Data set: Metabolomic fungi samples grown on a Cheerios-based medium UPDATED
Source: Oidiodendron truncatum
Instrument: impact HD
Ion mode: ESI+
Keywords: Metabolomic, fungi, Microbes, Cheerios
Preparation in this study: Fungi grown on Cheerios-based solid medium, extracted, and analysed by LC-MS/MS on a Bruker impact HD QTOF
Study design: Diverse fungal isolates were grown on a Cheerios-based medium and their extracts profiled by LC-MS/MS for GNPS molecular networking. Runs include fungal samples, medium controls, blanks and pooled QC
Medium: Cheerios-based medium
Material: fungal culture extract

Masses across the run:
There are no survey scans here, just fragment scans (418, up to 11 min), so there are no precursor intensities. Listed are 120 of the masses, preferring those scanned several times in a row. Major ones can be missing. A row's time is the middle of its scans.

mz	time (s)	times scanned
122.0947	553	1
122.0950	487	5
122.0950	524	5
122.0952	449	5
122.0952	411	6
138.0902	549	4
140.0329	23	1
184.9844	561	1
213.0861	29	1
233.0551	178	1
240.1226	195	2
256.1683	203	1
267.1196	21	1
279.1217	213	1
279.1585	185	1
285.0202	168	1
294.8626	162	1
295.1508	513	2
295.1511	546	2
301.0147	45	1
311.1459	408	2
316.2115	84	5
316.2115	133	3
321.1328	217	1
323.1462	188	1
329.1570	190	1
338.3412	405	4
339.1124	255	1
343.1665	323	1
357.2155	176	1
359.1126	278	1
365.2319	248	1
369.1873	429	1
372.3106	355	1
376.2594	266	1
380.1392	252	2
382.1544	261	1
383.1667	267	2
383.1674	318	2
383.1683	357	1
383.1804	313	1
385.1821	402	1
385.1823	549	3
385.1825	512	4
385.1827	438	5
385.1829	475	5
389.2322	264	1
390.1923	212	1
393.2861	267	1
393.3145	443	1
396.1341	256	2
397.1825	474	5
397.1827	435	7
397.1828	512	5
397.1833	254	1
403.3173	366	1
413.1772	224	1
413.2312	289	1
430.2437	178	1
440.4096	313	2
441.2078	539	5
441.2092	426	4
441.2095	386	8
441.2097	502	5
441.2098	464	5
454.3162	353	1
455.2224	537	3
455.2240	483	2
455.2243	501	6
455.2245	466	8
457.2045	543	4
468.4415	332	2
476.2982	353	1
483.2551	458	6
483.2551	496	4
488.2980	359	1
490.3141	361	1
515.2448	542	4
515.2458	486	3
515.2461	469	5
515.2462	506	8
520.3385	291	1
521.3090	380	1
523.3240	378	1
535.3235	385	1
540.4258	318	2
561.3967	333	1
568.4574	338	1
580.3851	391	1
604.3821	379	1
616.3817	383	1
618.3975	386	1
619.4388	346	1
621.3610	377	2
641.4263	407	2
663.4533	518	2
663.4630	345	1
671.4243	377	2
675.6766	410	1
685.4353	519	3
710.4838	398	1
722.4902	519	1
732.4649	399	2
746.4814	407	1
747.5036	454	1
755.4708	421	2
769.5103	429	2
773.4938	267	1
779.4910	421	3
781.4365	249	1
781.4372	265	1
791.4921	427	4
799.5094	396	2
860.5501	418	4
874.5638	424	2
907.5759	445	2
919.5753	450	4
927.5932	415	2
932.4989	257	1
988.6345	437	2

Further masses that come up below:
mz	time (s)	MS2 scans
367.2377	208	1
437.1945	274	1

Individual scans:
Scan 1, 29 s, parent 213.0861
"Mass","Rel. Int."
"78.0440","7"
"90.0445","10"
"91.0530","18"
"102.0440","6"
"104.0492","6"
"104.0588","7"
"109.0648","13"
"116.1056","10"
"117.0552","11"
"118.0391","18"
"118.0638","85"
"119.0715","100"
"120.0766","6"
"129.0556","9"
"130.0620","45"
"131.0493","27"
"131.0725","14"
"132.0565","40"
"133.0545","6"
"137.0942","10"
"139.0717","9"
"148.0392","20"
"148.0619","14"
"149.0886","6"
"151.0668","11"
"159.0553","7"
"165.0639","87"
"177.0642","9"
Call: [M+H]+ of C9H12N2O4, probably NC(CO)C(O)c1ccc([N+](=O)[O-])cc1. Confidence 0.76.
Structure candidates for C9H12N2O4 [M+H]+, most likely first:
NC(CO)C(O)c1ccc([N+](=O)[O-])cc1 76%
other 24%
Peak assignments:
91.0530 C7H7+ benzyl/tropylium
104.0492 C7H6N+ loss of C2H7NO4
109.0648 C7H9O+ loss of C2H4N2O3
118.0638 C8H8N+ loss of CH5NO4
119.0715 C8H9N+•
148.0619 C8H8N2O+•
165.0639 C8H9N2O2+ loss of CH4O2
177.0642 C9H9N2O2+ loss of 2 H2O

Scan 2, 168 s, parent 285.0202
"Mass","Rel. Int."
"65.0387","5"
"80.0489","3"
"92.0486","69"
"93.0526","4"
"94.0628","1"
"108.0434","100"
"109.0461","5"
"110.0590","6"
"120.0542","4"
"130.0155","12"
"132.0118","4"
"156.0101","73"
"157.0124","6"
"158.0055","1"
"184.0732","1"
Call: [M+H]+ of Sulfachloropyridazine (C10H9ClN4O2S); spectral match. Nc1ccc(S(=O)(=O)Nc2ccc(Cl)nn2)cc1.
Peak assignments:
65.0387 C5H5+
80.0489 C5H6N+
92.0486 C6H6N+ (piece *c1ccc(N)cc1)
108.0434 C6H6NO+ loss of C4H4ClN3OS
110.0590 C6H8NO+ loss of C4H2ClN3OS
120.0542 C6H6N3+ loss of C4H4ClNO2S
130.0155 C4H5ClN3+ (piece *Nc1ccc(Cl)nn1)
156.0101 C6H6NO2S+ (piece *S(=O)(=O)c1ccc(N)cc1)

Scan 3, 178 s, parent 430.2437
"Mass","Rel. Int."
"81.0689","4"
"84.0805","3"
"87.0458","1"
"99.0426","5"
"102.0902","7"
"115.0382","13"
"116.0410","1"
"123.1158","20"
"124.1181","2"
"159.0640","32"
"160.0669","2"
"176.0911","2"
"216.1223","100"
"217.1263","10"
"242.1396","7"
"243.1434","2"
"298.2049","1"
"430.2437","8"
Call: [M+H]+ of C21H35NO8, probably COC(=O)CCC(=O)OCCN1C(C)(C)CC(OC(=O)CCC(=O)OC)CC1(C)C. Confidence 0.78.
Structure candidates for C21H35NO8 [M+H]+, most likely first:
COC(=O)CCC(=O)OCCN1C(C)(C)CC(OC(=O)CCC(=O)OC)CC1(C)C 78%
other 22%
Peak assignments:
81.0689 C6H9+
99.0426 C5H7O2+
102.0902 C5H12NO+
115.0382 C5H7O3+ (piece *C(=O)CCC(=O)OC)
123.1158 C9H15+
159.0640 C7H11O4+ (piece *CCOC(=O)CCC(=O)OC)
216.1223 C10H18NO4+
430.2437 precursor

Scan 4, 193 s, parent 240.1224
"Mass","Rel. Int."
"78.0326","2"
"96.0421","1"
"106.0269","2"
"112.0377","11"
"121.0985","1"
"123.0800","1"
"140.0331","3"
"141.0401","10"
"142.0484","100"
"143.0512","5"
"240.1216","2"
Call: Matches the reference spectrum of Dihydroisoflavipucine. Formula C12H17NO4, ion [M+H]+, structure Cc1cc2c(c(=O)[nH]1)OC(C(O)CC(C)C)O2.
Peak assignments:
78.0326 C5H4N+ loss of C7H14O4
112.0377 C5H6NO2+ loss of C7H12O2
140.0331 C6H6NO3+ loss of C6H12O
141.0401 C6H7NO3+•
142.0484 C6H8NO3+ loss of C6H10O
240.1216 precursor

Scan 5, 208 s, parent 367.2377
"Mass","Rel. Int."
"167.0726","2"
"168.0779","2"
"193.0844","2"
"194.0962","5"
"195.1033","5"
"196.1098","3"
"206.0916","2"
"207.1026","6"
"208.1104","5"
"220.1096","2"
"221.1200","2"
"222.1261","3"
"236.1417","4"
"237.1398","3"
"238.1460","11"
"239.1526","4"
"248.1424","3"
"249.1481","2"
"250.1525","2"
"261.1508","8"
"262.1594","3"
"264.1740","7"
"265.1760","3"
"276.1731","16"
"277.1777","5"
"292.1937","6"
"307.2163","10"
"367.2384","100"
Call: [M+H]+, C23H30N2O2, C=CC(C)(C)c1[nH]c2cccc3c2c1CC1C3C(OC(C)=O)C(C)CN1C, Fumigaclavine C [level 2].
Peak assignments:
167.0726 C12H9N+•
196.1098 C14H14N+ loss of C9H17NO2
207.1026 C15H13N+•
208.1104 C15H14N+ loss of C8H17NO2
220.1096 C16H14N+ loss of C7H17NO2
222.1261 C16H16N+ loss of C7H15NO2
236.1417 C17H18N+ loss of C6H13NO2
239.1526 C16H19N2+ loss of C7H12O2
248.1424 C18H18N+ loss of C5H13NO2
249.1481 C18H19N+•
264.1740 C19H22N+ loss of C4H9NO2
276.1731 C20H22N+ loss of C3H9NO2
367.2384 precursor

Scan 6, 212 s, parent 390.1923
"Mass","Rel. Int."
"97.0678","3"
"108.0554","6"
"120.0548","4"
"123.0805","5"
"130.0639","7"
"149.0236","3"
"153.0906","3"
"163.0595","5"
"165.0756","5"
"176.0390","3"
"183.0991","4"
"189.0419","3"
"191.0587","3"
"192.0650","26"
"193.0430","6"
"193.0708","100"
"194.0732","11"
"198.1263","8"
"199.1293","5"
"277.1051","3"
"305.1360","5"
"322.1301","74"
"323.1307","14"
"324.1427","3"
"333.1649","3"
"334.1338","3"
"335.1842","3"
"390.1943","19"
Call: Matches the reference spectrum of Roquefortine C. Formula C22H23N5O2, ion [M+H]+, structure C(=C1N=C(O)C2CC3(C(C)(C)C=C)c4ccccc4NC3N2C1=O)c1cnc[nH]1.
Peak assignments:
108.0554 C5H6N3+
130.0639 C9H8N+
163.0595 C7H7N4O+
165.0756 C7H9N4O+
191.0587 C13H7N2+ loss of C9H17N3O2
193.0708 C8H9N4O2+ loss of C14H15N
198.1263 C14H16N+ loss of C8H8N4O2

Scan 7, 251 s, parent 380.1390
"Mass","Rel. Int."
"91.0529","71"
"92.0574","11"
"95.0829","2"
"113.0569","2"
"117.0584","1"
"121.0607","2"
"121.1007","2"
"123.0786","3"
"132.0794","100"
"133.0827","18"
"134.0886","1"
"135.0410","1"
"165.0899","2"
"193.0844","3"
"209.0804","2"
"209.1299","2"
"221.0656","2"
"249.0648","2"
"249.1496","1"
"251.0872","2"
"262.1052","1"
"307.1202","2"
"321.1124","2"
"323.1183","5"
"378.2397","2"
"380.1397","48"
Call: [M+H]+ of Benzomalvin B (C24H17N3O2); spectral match. CN1C(=O)c2ccccc2-n2c(nc3ccccc3c2=O)C1=Cc1ccccc1.
Peak assignments:
91.0529 C7H7+ benzyl/tropylium
132.0794 C9H10N+
249.0648 C15H9N2O2+ loss of C9H9N
307.1202 C22H15N2+ loss of C2H3NO2
380.1397 precursor

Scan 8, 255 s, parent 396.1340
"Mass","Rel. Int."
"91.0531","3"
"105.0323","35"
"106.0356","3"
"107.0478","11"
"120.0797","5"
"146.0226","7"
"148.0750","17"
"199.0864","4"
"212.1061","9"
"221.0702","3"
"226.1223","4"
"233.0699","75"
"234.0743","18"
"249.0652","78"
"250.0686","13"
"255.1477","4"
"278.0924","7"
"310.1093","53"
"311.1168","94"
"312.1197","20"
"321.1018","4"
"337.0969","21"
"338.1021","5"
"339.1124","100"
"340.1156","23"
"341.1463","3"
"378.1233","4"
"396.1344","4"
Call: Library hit: 6'-methyl-3-phenylspiro[oxirane-2,7'-quinazolino[3,2-a][1,4]benzodiazepine]-5',13'-dione; C24H17N3O3; [M+H]+; c12nc3ccccc3c(=O)n1-c1ccccc1C(=O)N(C)C21OC1c1ccccc1.
Peak assignments:
91.0531 C7H7+ benzyl/tropylium
105.0323 C7H5O+ benzoyl
107.0478 C7H7O+
120.0797 C8H10N+
148.0750 C9H10NO+
221.0702 C14H9N2O+ loss of C10H9NO2
233.0699 C15H9N2O+ loss of C9H9NO2
249.0652 C15H9N2O2+ loss of C9H9NO
310.1093 C21H14N2O+•
311.1168 C21H15N2O+ loss of C3H3NO2
396.1344 precursor

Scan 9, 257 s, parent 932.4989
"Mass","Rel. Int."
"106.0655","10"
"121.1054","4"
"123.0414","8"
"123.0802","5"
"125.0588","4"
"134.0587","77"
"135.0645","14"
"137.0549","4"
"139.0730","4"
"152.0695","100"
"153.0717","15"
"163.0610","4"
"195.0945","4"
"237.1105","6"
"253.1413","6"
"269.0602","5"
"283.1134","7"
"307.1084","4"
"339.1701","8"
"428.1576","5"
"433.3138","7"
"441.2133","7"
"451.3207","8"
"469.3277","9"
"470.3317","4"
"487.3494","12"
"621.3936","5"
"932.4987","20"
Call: Tentatively monodeglucosyl avenacin A-1, CNc1ccccc1C(=O)OC1CC2(C)C(O)CC3(C)C4(C)CCC5C(C)(CO)C(OC6OCC(O)C(O)C6OC6OC(CO)C(O)C(O)C6O)CCC5(C)C4CC4OC43C2CC1(C)C=O or a related isomer (C49H73NO16, [M+H]+). Confidence 0.51.
Structure candidates for C49H73NO16 [M+H]+, most likely first:
monodeglucosyl avenacin A-1, CNc1ccccc1C(=O)OC1CC2(C)C(O)CC3(C)C4(C)CCC5C(C)(CO)C(OC6OCC(O)C(O)C6OC6OC(CO)C(O)C(O)C6O)CCC5(C)C4CC4OC43C2CC1(C)C=O 13%
CNc1ccccc1C(=O)OC1CC2(C)C(O)CC3(C)C4(C)CCC5C(C)(CO)C(OC6OCC(OC7OC(CO)C(O)C(O)C7O)C(O)C6O)CCC5(C)C4CC4OC43C2CC1(C)C=O 6%
CNc1ccccc1C(=O)OC1CC2(C)C(O)CC3(C)C4(C)CCC5C(C)(C)C(OC6OCC(O)C(O)C6OC6OC(CO)C(O)C(O)C6O)CCC5(C)C4CC4OC43C2(O)CC1(C)C=O (in silico) 5%
other 76%
Peak assignments:
123.0802 C8H11O+
134.0587 C8H8NO+
152.0695 C8H10NO2+
253.1413 C14H21O4+
307.1084 C23H15O+
339.1701 C25H23O+
433.3138 C23H45O7+
469.3277 C30H45O4+
621.3936 C35H57O9+
932.4987 precursor

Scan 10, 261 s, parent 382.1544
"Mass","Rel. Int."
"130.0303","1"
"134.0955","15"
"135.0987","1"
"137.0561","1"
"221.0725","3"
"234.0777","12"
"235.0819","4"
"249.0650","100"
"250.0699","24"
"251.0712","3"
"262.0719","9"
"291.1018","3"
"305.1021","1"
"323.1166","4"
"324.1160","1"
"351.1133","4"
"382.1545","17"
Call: Putatively Benzomalvin-A (C24H19N3O2, [M+H]+): CN1C(=O)c2ccccc2-n2c(nc3ccccc3c2=O)C1Cc1ccccc1.
Peak assignments:
134.0955 C9H12N+
234.0777 C15H10N2O+•
249.0650 C15H9N2O2+ loss of C9H11N
323.1166 C22H15N2O+ loss of C2H5NO
382.1545 precursor

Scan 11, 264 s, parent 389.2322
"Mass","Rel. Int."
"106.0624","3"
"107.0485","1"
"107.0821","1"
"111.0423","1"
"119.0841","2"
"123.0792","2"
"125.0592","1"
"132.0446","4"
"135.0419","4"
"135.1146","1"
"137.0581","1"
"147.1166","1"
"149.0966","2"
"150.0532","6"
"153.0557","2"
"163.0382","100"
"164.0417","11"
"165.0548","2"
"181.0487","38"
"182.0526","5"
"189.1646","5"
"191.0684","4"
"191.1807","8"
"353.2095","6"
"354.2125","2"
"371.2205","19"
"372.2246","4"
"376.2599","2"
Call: Tentatively Mer-NF5003E, CC1CCC2C(C)(C)C(O)CCC2(C)C12Cc1c(O)cc(CO)c(C=O)c1O2 or a related isomer (C23H32O5, [M+H]+). Confidence 0.61.
Structure candidates for C23H32O5 [M+H]+, most likely first:
Mer-NF5003E, CC1CCC2C(C)(C)C(O)CCC2(C)C12Cc1c(O)cc(CO)c(C=O)c1O2 35%
Myrothecisin D, CC1CCC2C(=CCC(O)C2(C)C)C1(C)Cc1c(O)cc(CO)c(C=O)c1O 19%
CC1CCC2C(C)(C)C(O)CCC2(C)C12Cc1c(cc(CO)c(C=O)c1O)O2 13%
other 33%
Peak assignments:
163.0382 C9H7O3+
181.0487 C9H9O4+
191.0684 C11H11O3+ loss of C12H22O2
353.2095 C23H29O3+ loss of 2 H2O
371.2205 C23H31O4+ loss of H2O

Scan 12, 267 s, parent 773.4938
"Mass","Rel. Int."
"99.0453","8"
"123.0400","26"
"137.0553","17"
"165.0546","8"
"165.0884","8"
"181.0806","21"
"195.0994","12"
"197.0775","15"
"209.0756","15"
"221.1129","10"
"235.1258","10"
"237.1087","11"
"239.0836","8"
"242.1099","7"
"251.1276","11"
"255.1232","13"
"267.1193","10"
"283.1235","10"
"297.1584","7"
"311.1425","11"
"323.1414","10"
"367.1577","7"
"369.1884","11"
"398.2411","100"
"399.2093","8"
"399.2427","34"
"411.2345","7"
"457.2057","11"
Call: [2M+Na]+ of C21H33N3O3; best candidate, uncertain: CC(C)(C)C(=O)Nc1cc(NC(=O)C(C)(C)C)cc(NC(=O)C(C)(C)C)c1. Confidence 0.60. Likely class: Benzene and substituted derivatives. Another ion of the same compound would help confirm this.
Peak assignments:
242.1099 C8H17N3NaO4+
251.1276 C15H15N4+
283.1235 C11H20N2NaO5+

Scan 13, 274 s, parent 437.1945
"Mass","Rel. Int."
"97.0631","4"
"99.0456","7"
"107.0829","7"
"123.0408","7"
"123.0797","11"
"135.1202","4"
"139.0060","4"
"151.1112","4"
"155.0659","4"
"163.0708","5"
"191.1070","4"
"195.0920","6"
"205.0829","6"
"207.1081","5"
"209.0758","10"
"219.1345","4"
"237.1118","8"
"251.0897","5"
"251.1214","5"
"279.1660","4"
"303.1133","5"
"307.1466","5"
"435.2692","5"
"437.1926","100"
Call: [M+Na]+ of C24H30O6; best candidate, uncertain: Eplerenone, COC(=O)C1CC2=CC(=O)CCC2(C)C23OC2CC2(C)C(CCC24CCC(=O)O4)C13. This scan alone may not settle the call. Confidence 0.51.
Structure candidates for C24H30O6 [M+Na]+, most likely first:
Eplerenone, COC(=O)C1CC2=CC(=O)CCC2(C)C23OC2CC2(C)C(CCC24CCC(=O)O4)C13 51%
other 49%
Peak assignments:
97.0631 C6H9O+
123.0797 C8H11O+
151.1112 C10H15O+
155.0659 C6H12NaO3+
163.0708 C8H12NaO2+
205.0829 C10H14NaO3+
219.1345 C12H20NaO2+
251.0897 C13H15O5+ loss of C11H15NaO
437.1926 precursor

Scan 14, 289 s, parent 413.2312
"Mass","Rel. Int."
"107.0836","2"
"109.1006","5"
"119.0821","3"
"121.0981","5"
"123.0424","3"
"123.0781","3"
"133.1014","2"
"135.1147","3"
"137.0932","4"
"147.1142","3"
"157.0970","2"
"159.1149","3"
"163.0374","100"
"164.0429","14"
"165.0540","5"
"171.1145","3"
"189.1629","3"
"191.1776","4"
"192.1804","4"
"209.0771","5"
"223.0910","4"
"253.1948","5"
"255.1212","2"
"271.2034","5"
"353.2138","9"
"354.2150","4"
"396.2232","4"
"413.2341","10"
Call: [M+Na]+ of C23H34O5; probably Mevastatin, CCC(C)C(=O)OC1CCC=C2C=CC(C)C(CCC3CC(O)CC(=O)O3)C21 or a near isomer. This scan alone may not settle the call. Confidence 0.75.
Structure candidates for C23H34O5 [M+Na]+, most likely first:
Mevastatin, CCC(C)C(=O)OC1CCC=C2C=CC(C)C(CCC3CC(O)CC(=O)O3)C21 28%
CCC(C)C(=O)OC1CCC=C2C=CC(C)C(CCC3CC(=O)CC(O)O3)C21 4%
other 68%
Peak assignments:
109.1006 C8H13+
163.0374 C9H7O3+
165.0540 C9H9O3+
191.1776 C14H23+
271.2034 C19H27O+ loss of C4H7NaO4

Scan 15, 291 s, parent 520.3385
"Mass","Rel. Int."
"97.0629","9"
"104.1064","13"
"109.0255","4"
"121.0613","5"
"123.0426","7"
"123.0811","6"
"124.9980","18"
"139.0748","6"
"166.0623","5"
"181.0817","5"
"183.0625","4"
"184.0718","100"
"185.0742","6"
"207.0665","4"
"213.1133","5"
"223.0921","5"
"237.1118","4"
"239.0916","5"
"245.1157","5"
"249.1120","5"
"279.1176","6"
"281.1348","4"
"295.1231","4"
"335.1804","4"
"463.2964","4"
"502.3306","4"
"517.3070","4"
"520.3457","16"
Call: Level 3: LPC 18:2 | C26H50NO7P | [M+H]+. The chain is known only by its carbons and double bonds.
Peak assignments:
104.1064 C5H14NO+
124.9980 C2H6O4P+
139.0748 C8H11O2+
166.0623 C5H13NO3P+
184.0718 C5H15NO4P+
245.1157 C15H17O3+

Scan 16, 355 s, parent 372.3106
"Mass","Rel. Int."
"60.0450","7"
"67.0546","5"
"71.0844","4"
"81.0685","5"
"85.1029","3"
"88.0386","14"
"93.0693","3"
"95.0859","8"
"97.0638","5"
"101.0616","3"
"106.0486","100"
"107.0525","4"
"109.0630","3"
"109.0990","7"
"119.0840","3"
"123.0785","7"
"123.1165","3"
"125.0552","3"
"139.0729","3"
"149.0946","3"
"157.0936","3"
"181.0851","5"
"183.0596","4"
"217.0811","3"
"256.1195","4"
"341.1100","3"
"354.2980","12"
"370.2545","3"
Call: Formula C21H41NO4, ion [M+H]+. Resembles Ser-C18:0 (CCCCCCCCCCCCCCCCCC(=O)NC(CO)C(=O)O) but not peak for peak; possibly an isomer. The spectrum does not place double bonds or branches.
Peak assignments:
81.0685 C6H9+
88.0386 C3H6NO2+
106.0486 C3H8NO3+
123.1165 C9H15+
354.2980 C21H40NO3+ loss of H2O

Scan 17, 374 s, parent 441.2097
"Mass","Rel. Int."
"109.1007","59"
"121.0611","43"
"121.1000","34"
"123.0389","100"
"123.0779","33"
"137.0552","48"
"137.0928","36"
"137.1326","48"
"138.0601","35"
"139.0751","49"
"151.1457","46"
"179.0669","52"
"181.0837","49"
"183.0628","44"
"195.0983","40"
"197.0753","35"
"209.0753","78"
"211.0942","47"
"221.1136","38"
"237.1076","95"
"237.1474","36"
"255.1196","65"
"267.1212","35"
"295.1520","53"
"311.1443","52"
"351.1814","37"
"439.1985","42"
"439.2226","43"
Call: Ion C20H34NaO9+, likely [M+Na]+ of C20H34O9; structure open. This scan alone may not settle the call. Confidence 0.81.
Peak assignments:
109.1007 C8H13+
121.0611 C6H10NaO+
121.1000 C9H13+
123.0779 C6H12NaO+
137.0928 C7H14NaO+
139.0751 C8H11O2+
179.0669 C8H12NaO3+
183.0628 C9H11O4+
211.0942 C11H15O4+
221.1136 C11H18NaO3+
237.1474 C14H21O3+
267.1212 C14H19O5+
295.1520 C16H23O5+
311.1443 C14H24NaO6+ loss of C6H10O3

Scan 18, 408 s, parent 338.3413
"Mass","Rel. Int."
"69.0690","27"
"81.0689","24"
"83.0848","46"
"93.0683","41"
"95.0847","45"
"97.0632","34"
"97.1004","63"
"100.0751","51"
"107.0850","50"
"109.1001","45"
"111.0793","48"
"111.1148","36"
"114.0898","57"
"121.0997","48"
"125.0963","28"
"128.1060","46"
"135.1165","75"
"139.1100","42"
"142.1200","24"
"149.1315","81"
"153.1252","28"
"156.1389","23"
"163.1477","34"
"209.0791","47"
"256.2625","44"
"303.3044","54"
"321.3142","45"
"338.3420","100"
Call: Tentative: FA 22:1 amide (C22H43NO, [M+H]+).
Peak assignments:
69.0690 C5H9+
81.0689 C6H9+
83.0848 C6H11+
93.0683 C7H9+
95.0847 C7H11+
97.0632 C6H9O+
97.1004 C7H13+
100.0751 C5H10NO+
107.0850 C8H11+
109.1001 C8H13+
111.0793 C7H11O+
114.0898 C6H12NO+
121.0997 C9H13+
128.1060 C7H14NO+
135.1165 C10H15+
139.1100 C9H15O+ loss of C13H29N
149.1315 C11H17+
163.1477 C12H19+
321.3142 C22H41O+ loss of NH3
338.3420 precursor

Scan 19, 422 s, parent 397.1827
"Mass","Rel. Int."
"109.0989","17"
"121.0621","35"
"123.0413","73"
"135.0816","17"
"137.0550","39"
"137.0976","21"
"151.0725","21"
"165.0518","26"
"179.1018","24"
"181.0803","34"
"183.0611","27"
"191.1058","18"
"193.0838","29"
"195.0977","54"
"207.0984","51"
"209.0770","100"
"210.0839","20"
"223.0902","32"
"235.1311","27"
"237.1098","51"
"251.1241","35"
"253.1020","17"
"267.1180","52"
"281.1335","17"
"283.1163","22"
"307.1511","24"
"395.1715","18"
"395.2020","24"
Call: Ion C18H30NaO8+, likely [M+Na]+ of C18H30O8; structure open. This scan alone may not settle the call. Confidence 0.84.
Peak assignments:
121.0621 C6H10NaO+
151.0725 C7H12NaO2+
165.0518 C7H10NaO3+
183.0611 C7H12NaO4+
191.1058 C12H15O2+
193.0838 C11H13O3+
207.0984 C10H16NaO3+ loss of C8H14O5
235.1311 C14H19O3+
251.1241 C12H20NaO4+ loss of C6H10O4
253.1020 C11H18NaO5+ loss of C7H12O3
267.1180 C12H20NaO5+ loss of C6H10O3
281.1335 C13H22NaO5+ loss of C5H8O3
283.1163 C14H19O6+
307.1511 C17H23O5+

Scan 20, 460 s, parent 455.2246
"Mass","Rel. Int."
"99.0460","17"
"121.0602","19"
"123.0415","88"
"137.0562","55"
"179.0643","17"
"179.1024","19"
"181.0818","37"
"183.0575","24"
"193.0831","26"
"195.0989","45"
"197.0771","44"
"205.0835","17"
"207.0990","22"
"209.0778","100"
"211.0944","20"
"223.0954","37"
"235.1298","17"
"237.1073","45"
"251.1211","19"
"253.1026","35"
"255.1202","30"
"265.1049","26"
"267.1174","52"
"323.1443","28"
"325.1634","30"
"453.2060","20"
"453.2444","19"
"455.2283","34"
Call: Ion C21H36NaO9+, likely [M+Na]+ of C21H36O9; structure open. Confidence 0.87.
Peak assignments:
137.0562 C6H10NaO2+
179.1024 C9H16NaO2+
197.0771 C8H14NaO4+
205.0835 C12H13O3+
207.0990 C12H15O3+
211.0944 C11H15O4+
223.0954 C12H15O4+
253.1026 C11H18NaO5+
255.1202 C13H19O5+
267.1174 C12H20NaO5+ loss of C9H16O4
323.1443 C15H24NaO6+ loss of C6H12O3
325.1634 C17H25O6+

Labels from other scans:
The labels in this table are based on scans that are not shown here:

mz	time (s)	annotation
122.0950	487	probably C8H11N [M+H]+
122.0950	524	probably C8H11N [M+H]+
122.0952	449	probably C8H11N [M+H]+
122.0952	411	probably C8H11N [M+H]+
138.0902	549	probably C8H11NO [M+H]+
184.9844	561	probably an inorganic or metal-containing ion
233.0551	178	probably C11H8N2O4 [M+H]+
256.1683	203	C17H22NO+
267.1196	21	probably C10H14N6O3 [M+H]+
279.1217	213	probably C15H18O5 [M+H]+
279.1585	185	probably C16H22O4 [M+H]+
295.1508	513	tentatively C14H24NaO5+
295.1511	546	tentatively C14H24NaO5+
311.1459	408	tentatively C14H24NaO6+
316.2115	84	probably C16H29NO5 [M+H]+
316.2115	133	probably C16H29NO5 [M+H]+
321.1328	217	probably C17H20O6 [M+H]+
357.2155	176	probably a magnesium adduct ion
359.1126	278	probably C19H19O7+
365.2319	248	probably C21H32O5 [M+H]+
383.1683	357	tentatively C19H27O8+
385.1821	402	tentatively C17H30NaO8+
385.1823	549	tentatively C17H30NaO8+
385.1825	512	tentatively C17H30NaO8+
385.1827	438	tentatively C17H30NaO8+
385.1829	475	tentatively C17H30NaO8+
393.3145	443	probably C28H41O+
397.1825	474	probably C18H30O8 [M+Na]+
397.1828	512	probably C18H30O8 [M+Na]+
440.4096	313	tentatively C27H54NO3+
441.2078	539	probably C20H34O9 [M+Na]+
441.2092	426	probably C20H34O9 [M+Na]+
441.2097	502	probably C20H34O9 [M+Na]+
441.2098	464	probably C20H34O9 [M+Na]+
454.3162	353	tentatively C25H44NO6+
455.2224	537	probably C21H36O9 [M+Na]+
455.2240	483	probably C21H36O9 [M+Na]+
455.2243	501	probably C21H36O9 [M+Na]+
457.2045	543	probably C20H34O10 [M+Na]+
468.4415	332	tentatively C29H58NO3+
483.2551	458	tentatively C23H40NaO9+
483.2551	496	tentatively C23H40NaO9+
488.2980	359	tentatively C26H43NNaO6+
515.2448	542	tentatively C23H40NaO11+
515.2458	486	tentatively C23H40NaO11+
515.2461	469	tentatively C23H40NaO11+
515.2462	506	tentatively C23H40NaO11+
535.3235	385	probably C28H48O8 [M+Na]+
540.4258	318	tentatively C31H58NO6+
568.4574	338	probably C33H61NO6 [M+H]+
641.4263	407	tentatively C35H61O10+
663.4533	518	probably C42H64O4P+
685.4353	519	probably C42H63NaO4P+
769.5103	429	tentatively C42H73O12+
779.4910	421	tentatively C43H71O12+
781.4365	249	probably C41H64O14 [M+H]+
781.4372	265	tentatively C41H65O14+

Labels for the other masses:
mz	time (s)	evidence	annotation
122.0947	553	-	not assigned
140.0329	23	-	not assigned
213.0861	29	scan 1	likely NC(CO)C(O)c1ccc([N+](=O)[O-])cc1, C9H12N2O4 [M+H]+
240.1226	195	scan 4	putatively Dihydroisoflavipucine, C12H17NO4 [M+H]+
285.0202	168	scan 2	putatively Sulfachloropyridazine, C10H9ClN4O2S [M+H]+, often an added standard
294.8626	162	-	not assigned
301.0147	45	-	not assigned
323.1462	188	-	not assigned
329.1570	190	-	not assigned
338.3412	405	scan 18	tentatively FA 22:1 amide or an isomer, C22H43NO [M+H]+, usually a lab contaminant
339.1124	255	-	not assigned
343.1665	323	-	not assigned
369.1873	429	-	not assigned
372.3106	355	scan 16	tentatively Ser-C18:0 or an isomer, C21H41NO4 [M+H]+
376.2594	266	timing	probably [M+H]+ of the molecule that gives 773.4938 (C21H33N3O3), usually a lab contaminant
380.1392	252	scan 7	putatively Benzomalvin B, C24H17N3O2 [M+H]+
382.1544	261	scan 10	putatively Benzomalvin-A, C24H19N3O2 [M+H]+
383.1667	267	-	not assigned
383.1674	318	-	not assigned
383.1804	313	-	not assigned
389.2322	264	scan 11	tentatively Mer-NF5003E or an isomer, C23H32O5 [M+H]+
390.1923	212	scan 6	putatively Roquefortine C, C22H23N5O2 [M+H]+
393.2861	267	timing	probably [M+NH4]+ of the molecule that gives 773.4938 (C21H33N3O3), usually a lab contaminant
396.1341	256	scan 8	putatively 6'-methyl-3-phenylspiro[oxirane-2,7'-quinazolino[3,2-a][1,4]benzodiazepine]-5',13'-dione, C24H17N3O3 [M+H]+
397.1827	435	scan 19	probably C18H30O8 [M+Na]+
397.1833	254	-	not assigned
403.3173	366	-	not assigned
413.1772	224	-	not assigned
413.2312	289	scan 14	likely Mevastatin or an isomer, C23H34O5 [M+Na]+
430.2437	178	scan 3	likely COC(=O)CCC(=O)OCCN1C(C)(C)CC(OC(=O)CCC(=O)OC)CC1(C)C, C21H35NO8 [M+H]+, usually a lab contaminant
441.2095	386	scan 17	probably C20H34O9 [M+Na]+
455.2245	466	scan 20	probably C21H36O9 [M+Na]+
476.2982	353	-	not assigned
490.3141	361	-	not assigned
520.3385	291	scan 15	LPC 18:2, C26H50NO7P [M+H]+
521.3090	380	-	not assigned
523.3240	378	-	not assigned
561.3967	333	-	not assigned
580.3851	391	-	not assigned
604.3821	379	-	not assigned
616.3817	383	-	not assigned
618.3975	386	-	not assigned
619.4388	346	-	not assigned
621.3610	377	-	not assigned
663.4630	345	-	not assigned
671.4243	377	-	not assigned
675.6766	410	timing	probably [2M+H]+ of the molecule that gives 338.3412 (tentatively FA 22:1 amide or an isomer), usually a lab contaminant
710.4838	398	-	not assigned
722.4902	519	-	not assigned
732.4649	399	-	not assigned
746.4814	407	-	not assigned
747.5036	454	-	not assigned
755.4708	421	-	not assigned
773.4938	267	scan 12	tentatively CC(C)(C)C(=O)Nc1cc(NC(=O)C(C)(C)C)cc(NC(=O)C(C)(C)C)c1, C21H33N3O3 [2M+Na]+, usually a lab contaminant
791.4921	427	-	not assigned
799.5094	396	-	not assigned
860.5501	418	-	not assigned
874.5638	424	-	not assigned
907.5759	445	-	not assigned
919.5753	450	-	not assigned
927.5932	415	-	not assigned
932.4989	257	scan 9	tentatively monodeglucosyl avenacin A-1 or an isomer, C49H73NO16 [M+H]+
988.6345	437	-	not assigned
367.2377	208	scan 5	putatively Fumigaclavine C, C23H30N2O2 [M+H]+
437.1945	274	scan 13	tentatively Eplerenone, C24H30O6 [M+Na]+

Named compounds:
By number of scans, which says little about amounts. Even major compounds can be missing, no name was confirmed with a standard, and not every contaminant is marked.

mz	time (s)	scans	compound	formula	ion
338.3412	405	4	tentatively FA 22:1 amide or an isomer, usually a lab contaminant	C22H43NO	[M+H]+
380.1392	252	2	putatively Benzomalvin B	C24H17N3O2	[M+H]+
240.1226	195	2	putatively Dihydroisoflavipucine	C12H17NO4	[M+H]+
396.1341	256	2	putatively 6'-methyl-3-phenylspiro[oxirane-2,7'-quinazolino[3,2-a][1,4]benzodiazepine]-5',13'-dione	C24H17N3O3	[M+H]+
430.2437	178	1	likely COC(=O)CCC(=O)OCCN1C(C)(C)CC(OC(=O)CCC(=O)OC)CC1(C)C, usually a lab contaminant	C21H35NO8	[M+H]+
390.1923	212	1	putatively Roquefortine C	C22H23N5O2	[M+H]+
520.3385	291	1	LPC 18:2	C26H50NO7P	[M+H]+
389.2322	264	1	tentatively Mer-NF5003E or an isomer	C23H32O5	[M+H]+
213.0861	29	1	likely NC(CO)C(O)c1ccc([N+](=O)[O-])cc1	C9H12N2O4	[M+H]+
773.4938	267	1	tentatively CC(C)(C)C(=O)Nc1cc(NC(=O)C(C)(C)C)cc(NC(=O)C(C)(C)C)c1, usually a lab contaminant	C21H33N3O3	[2M+Na]+
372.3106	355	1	tentatively Ser-C18:0 or an isomer	C21H41NO4	[M+H]+
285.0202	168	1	putatively Sulfachloropyridazine, often an added standard	C10H9ClN4O2S	[M+H]+
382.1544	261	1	putatively Benzomalvin-A	C24H19N3O2	[M+H]+
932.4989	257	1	tentatively monodeglucosyl avenacin A-1 or an isomer	C49H73NO16	[M+H]+
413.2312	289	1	likely Mevastatin or an isomer	C23H34O5	[M+Na]+
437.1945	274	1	tentatively Eplerenone	C24H30O6	[M+Na]+
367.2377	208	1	putatively Fumigaclavine C	C23H30N2O2	[M+H]+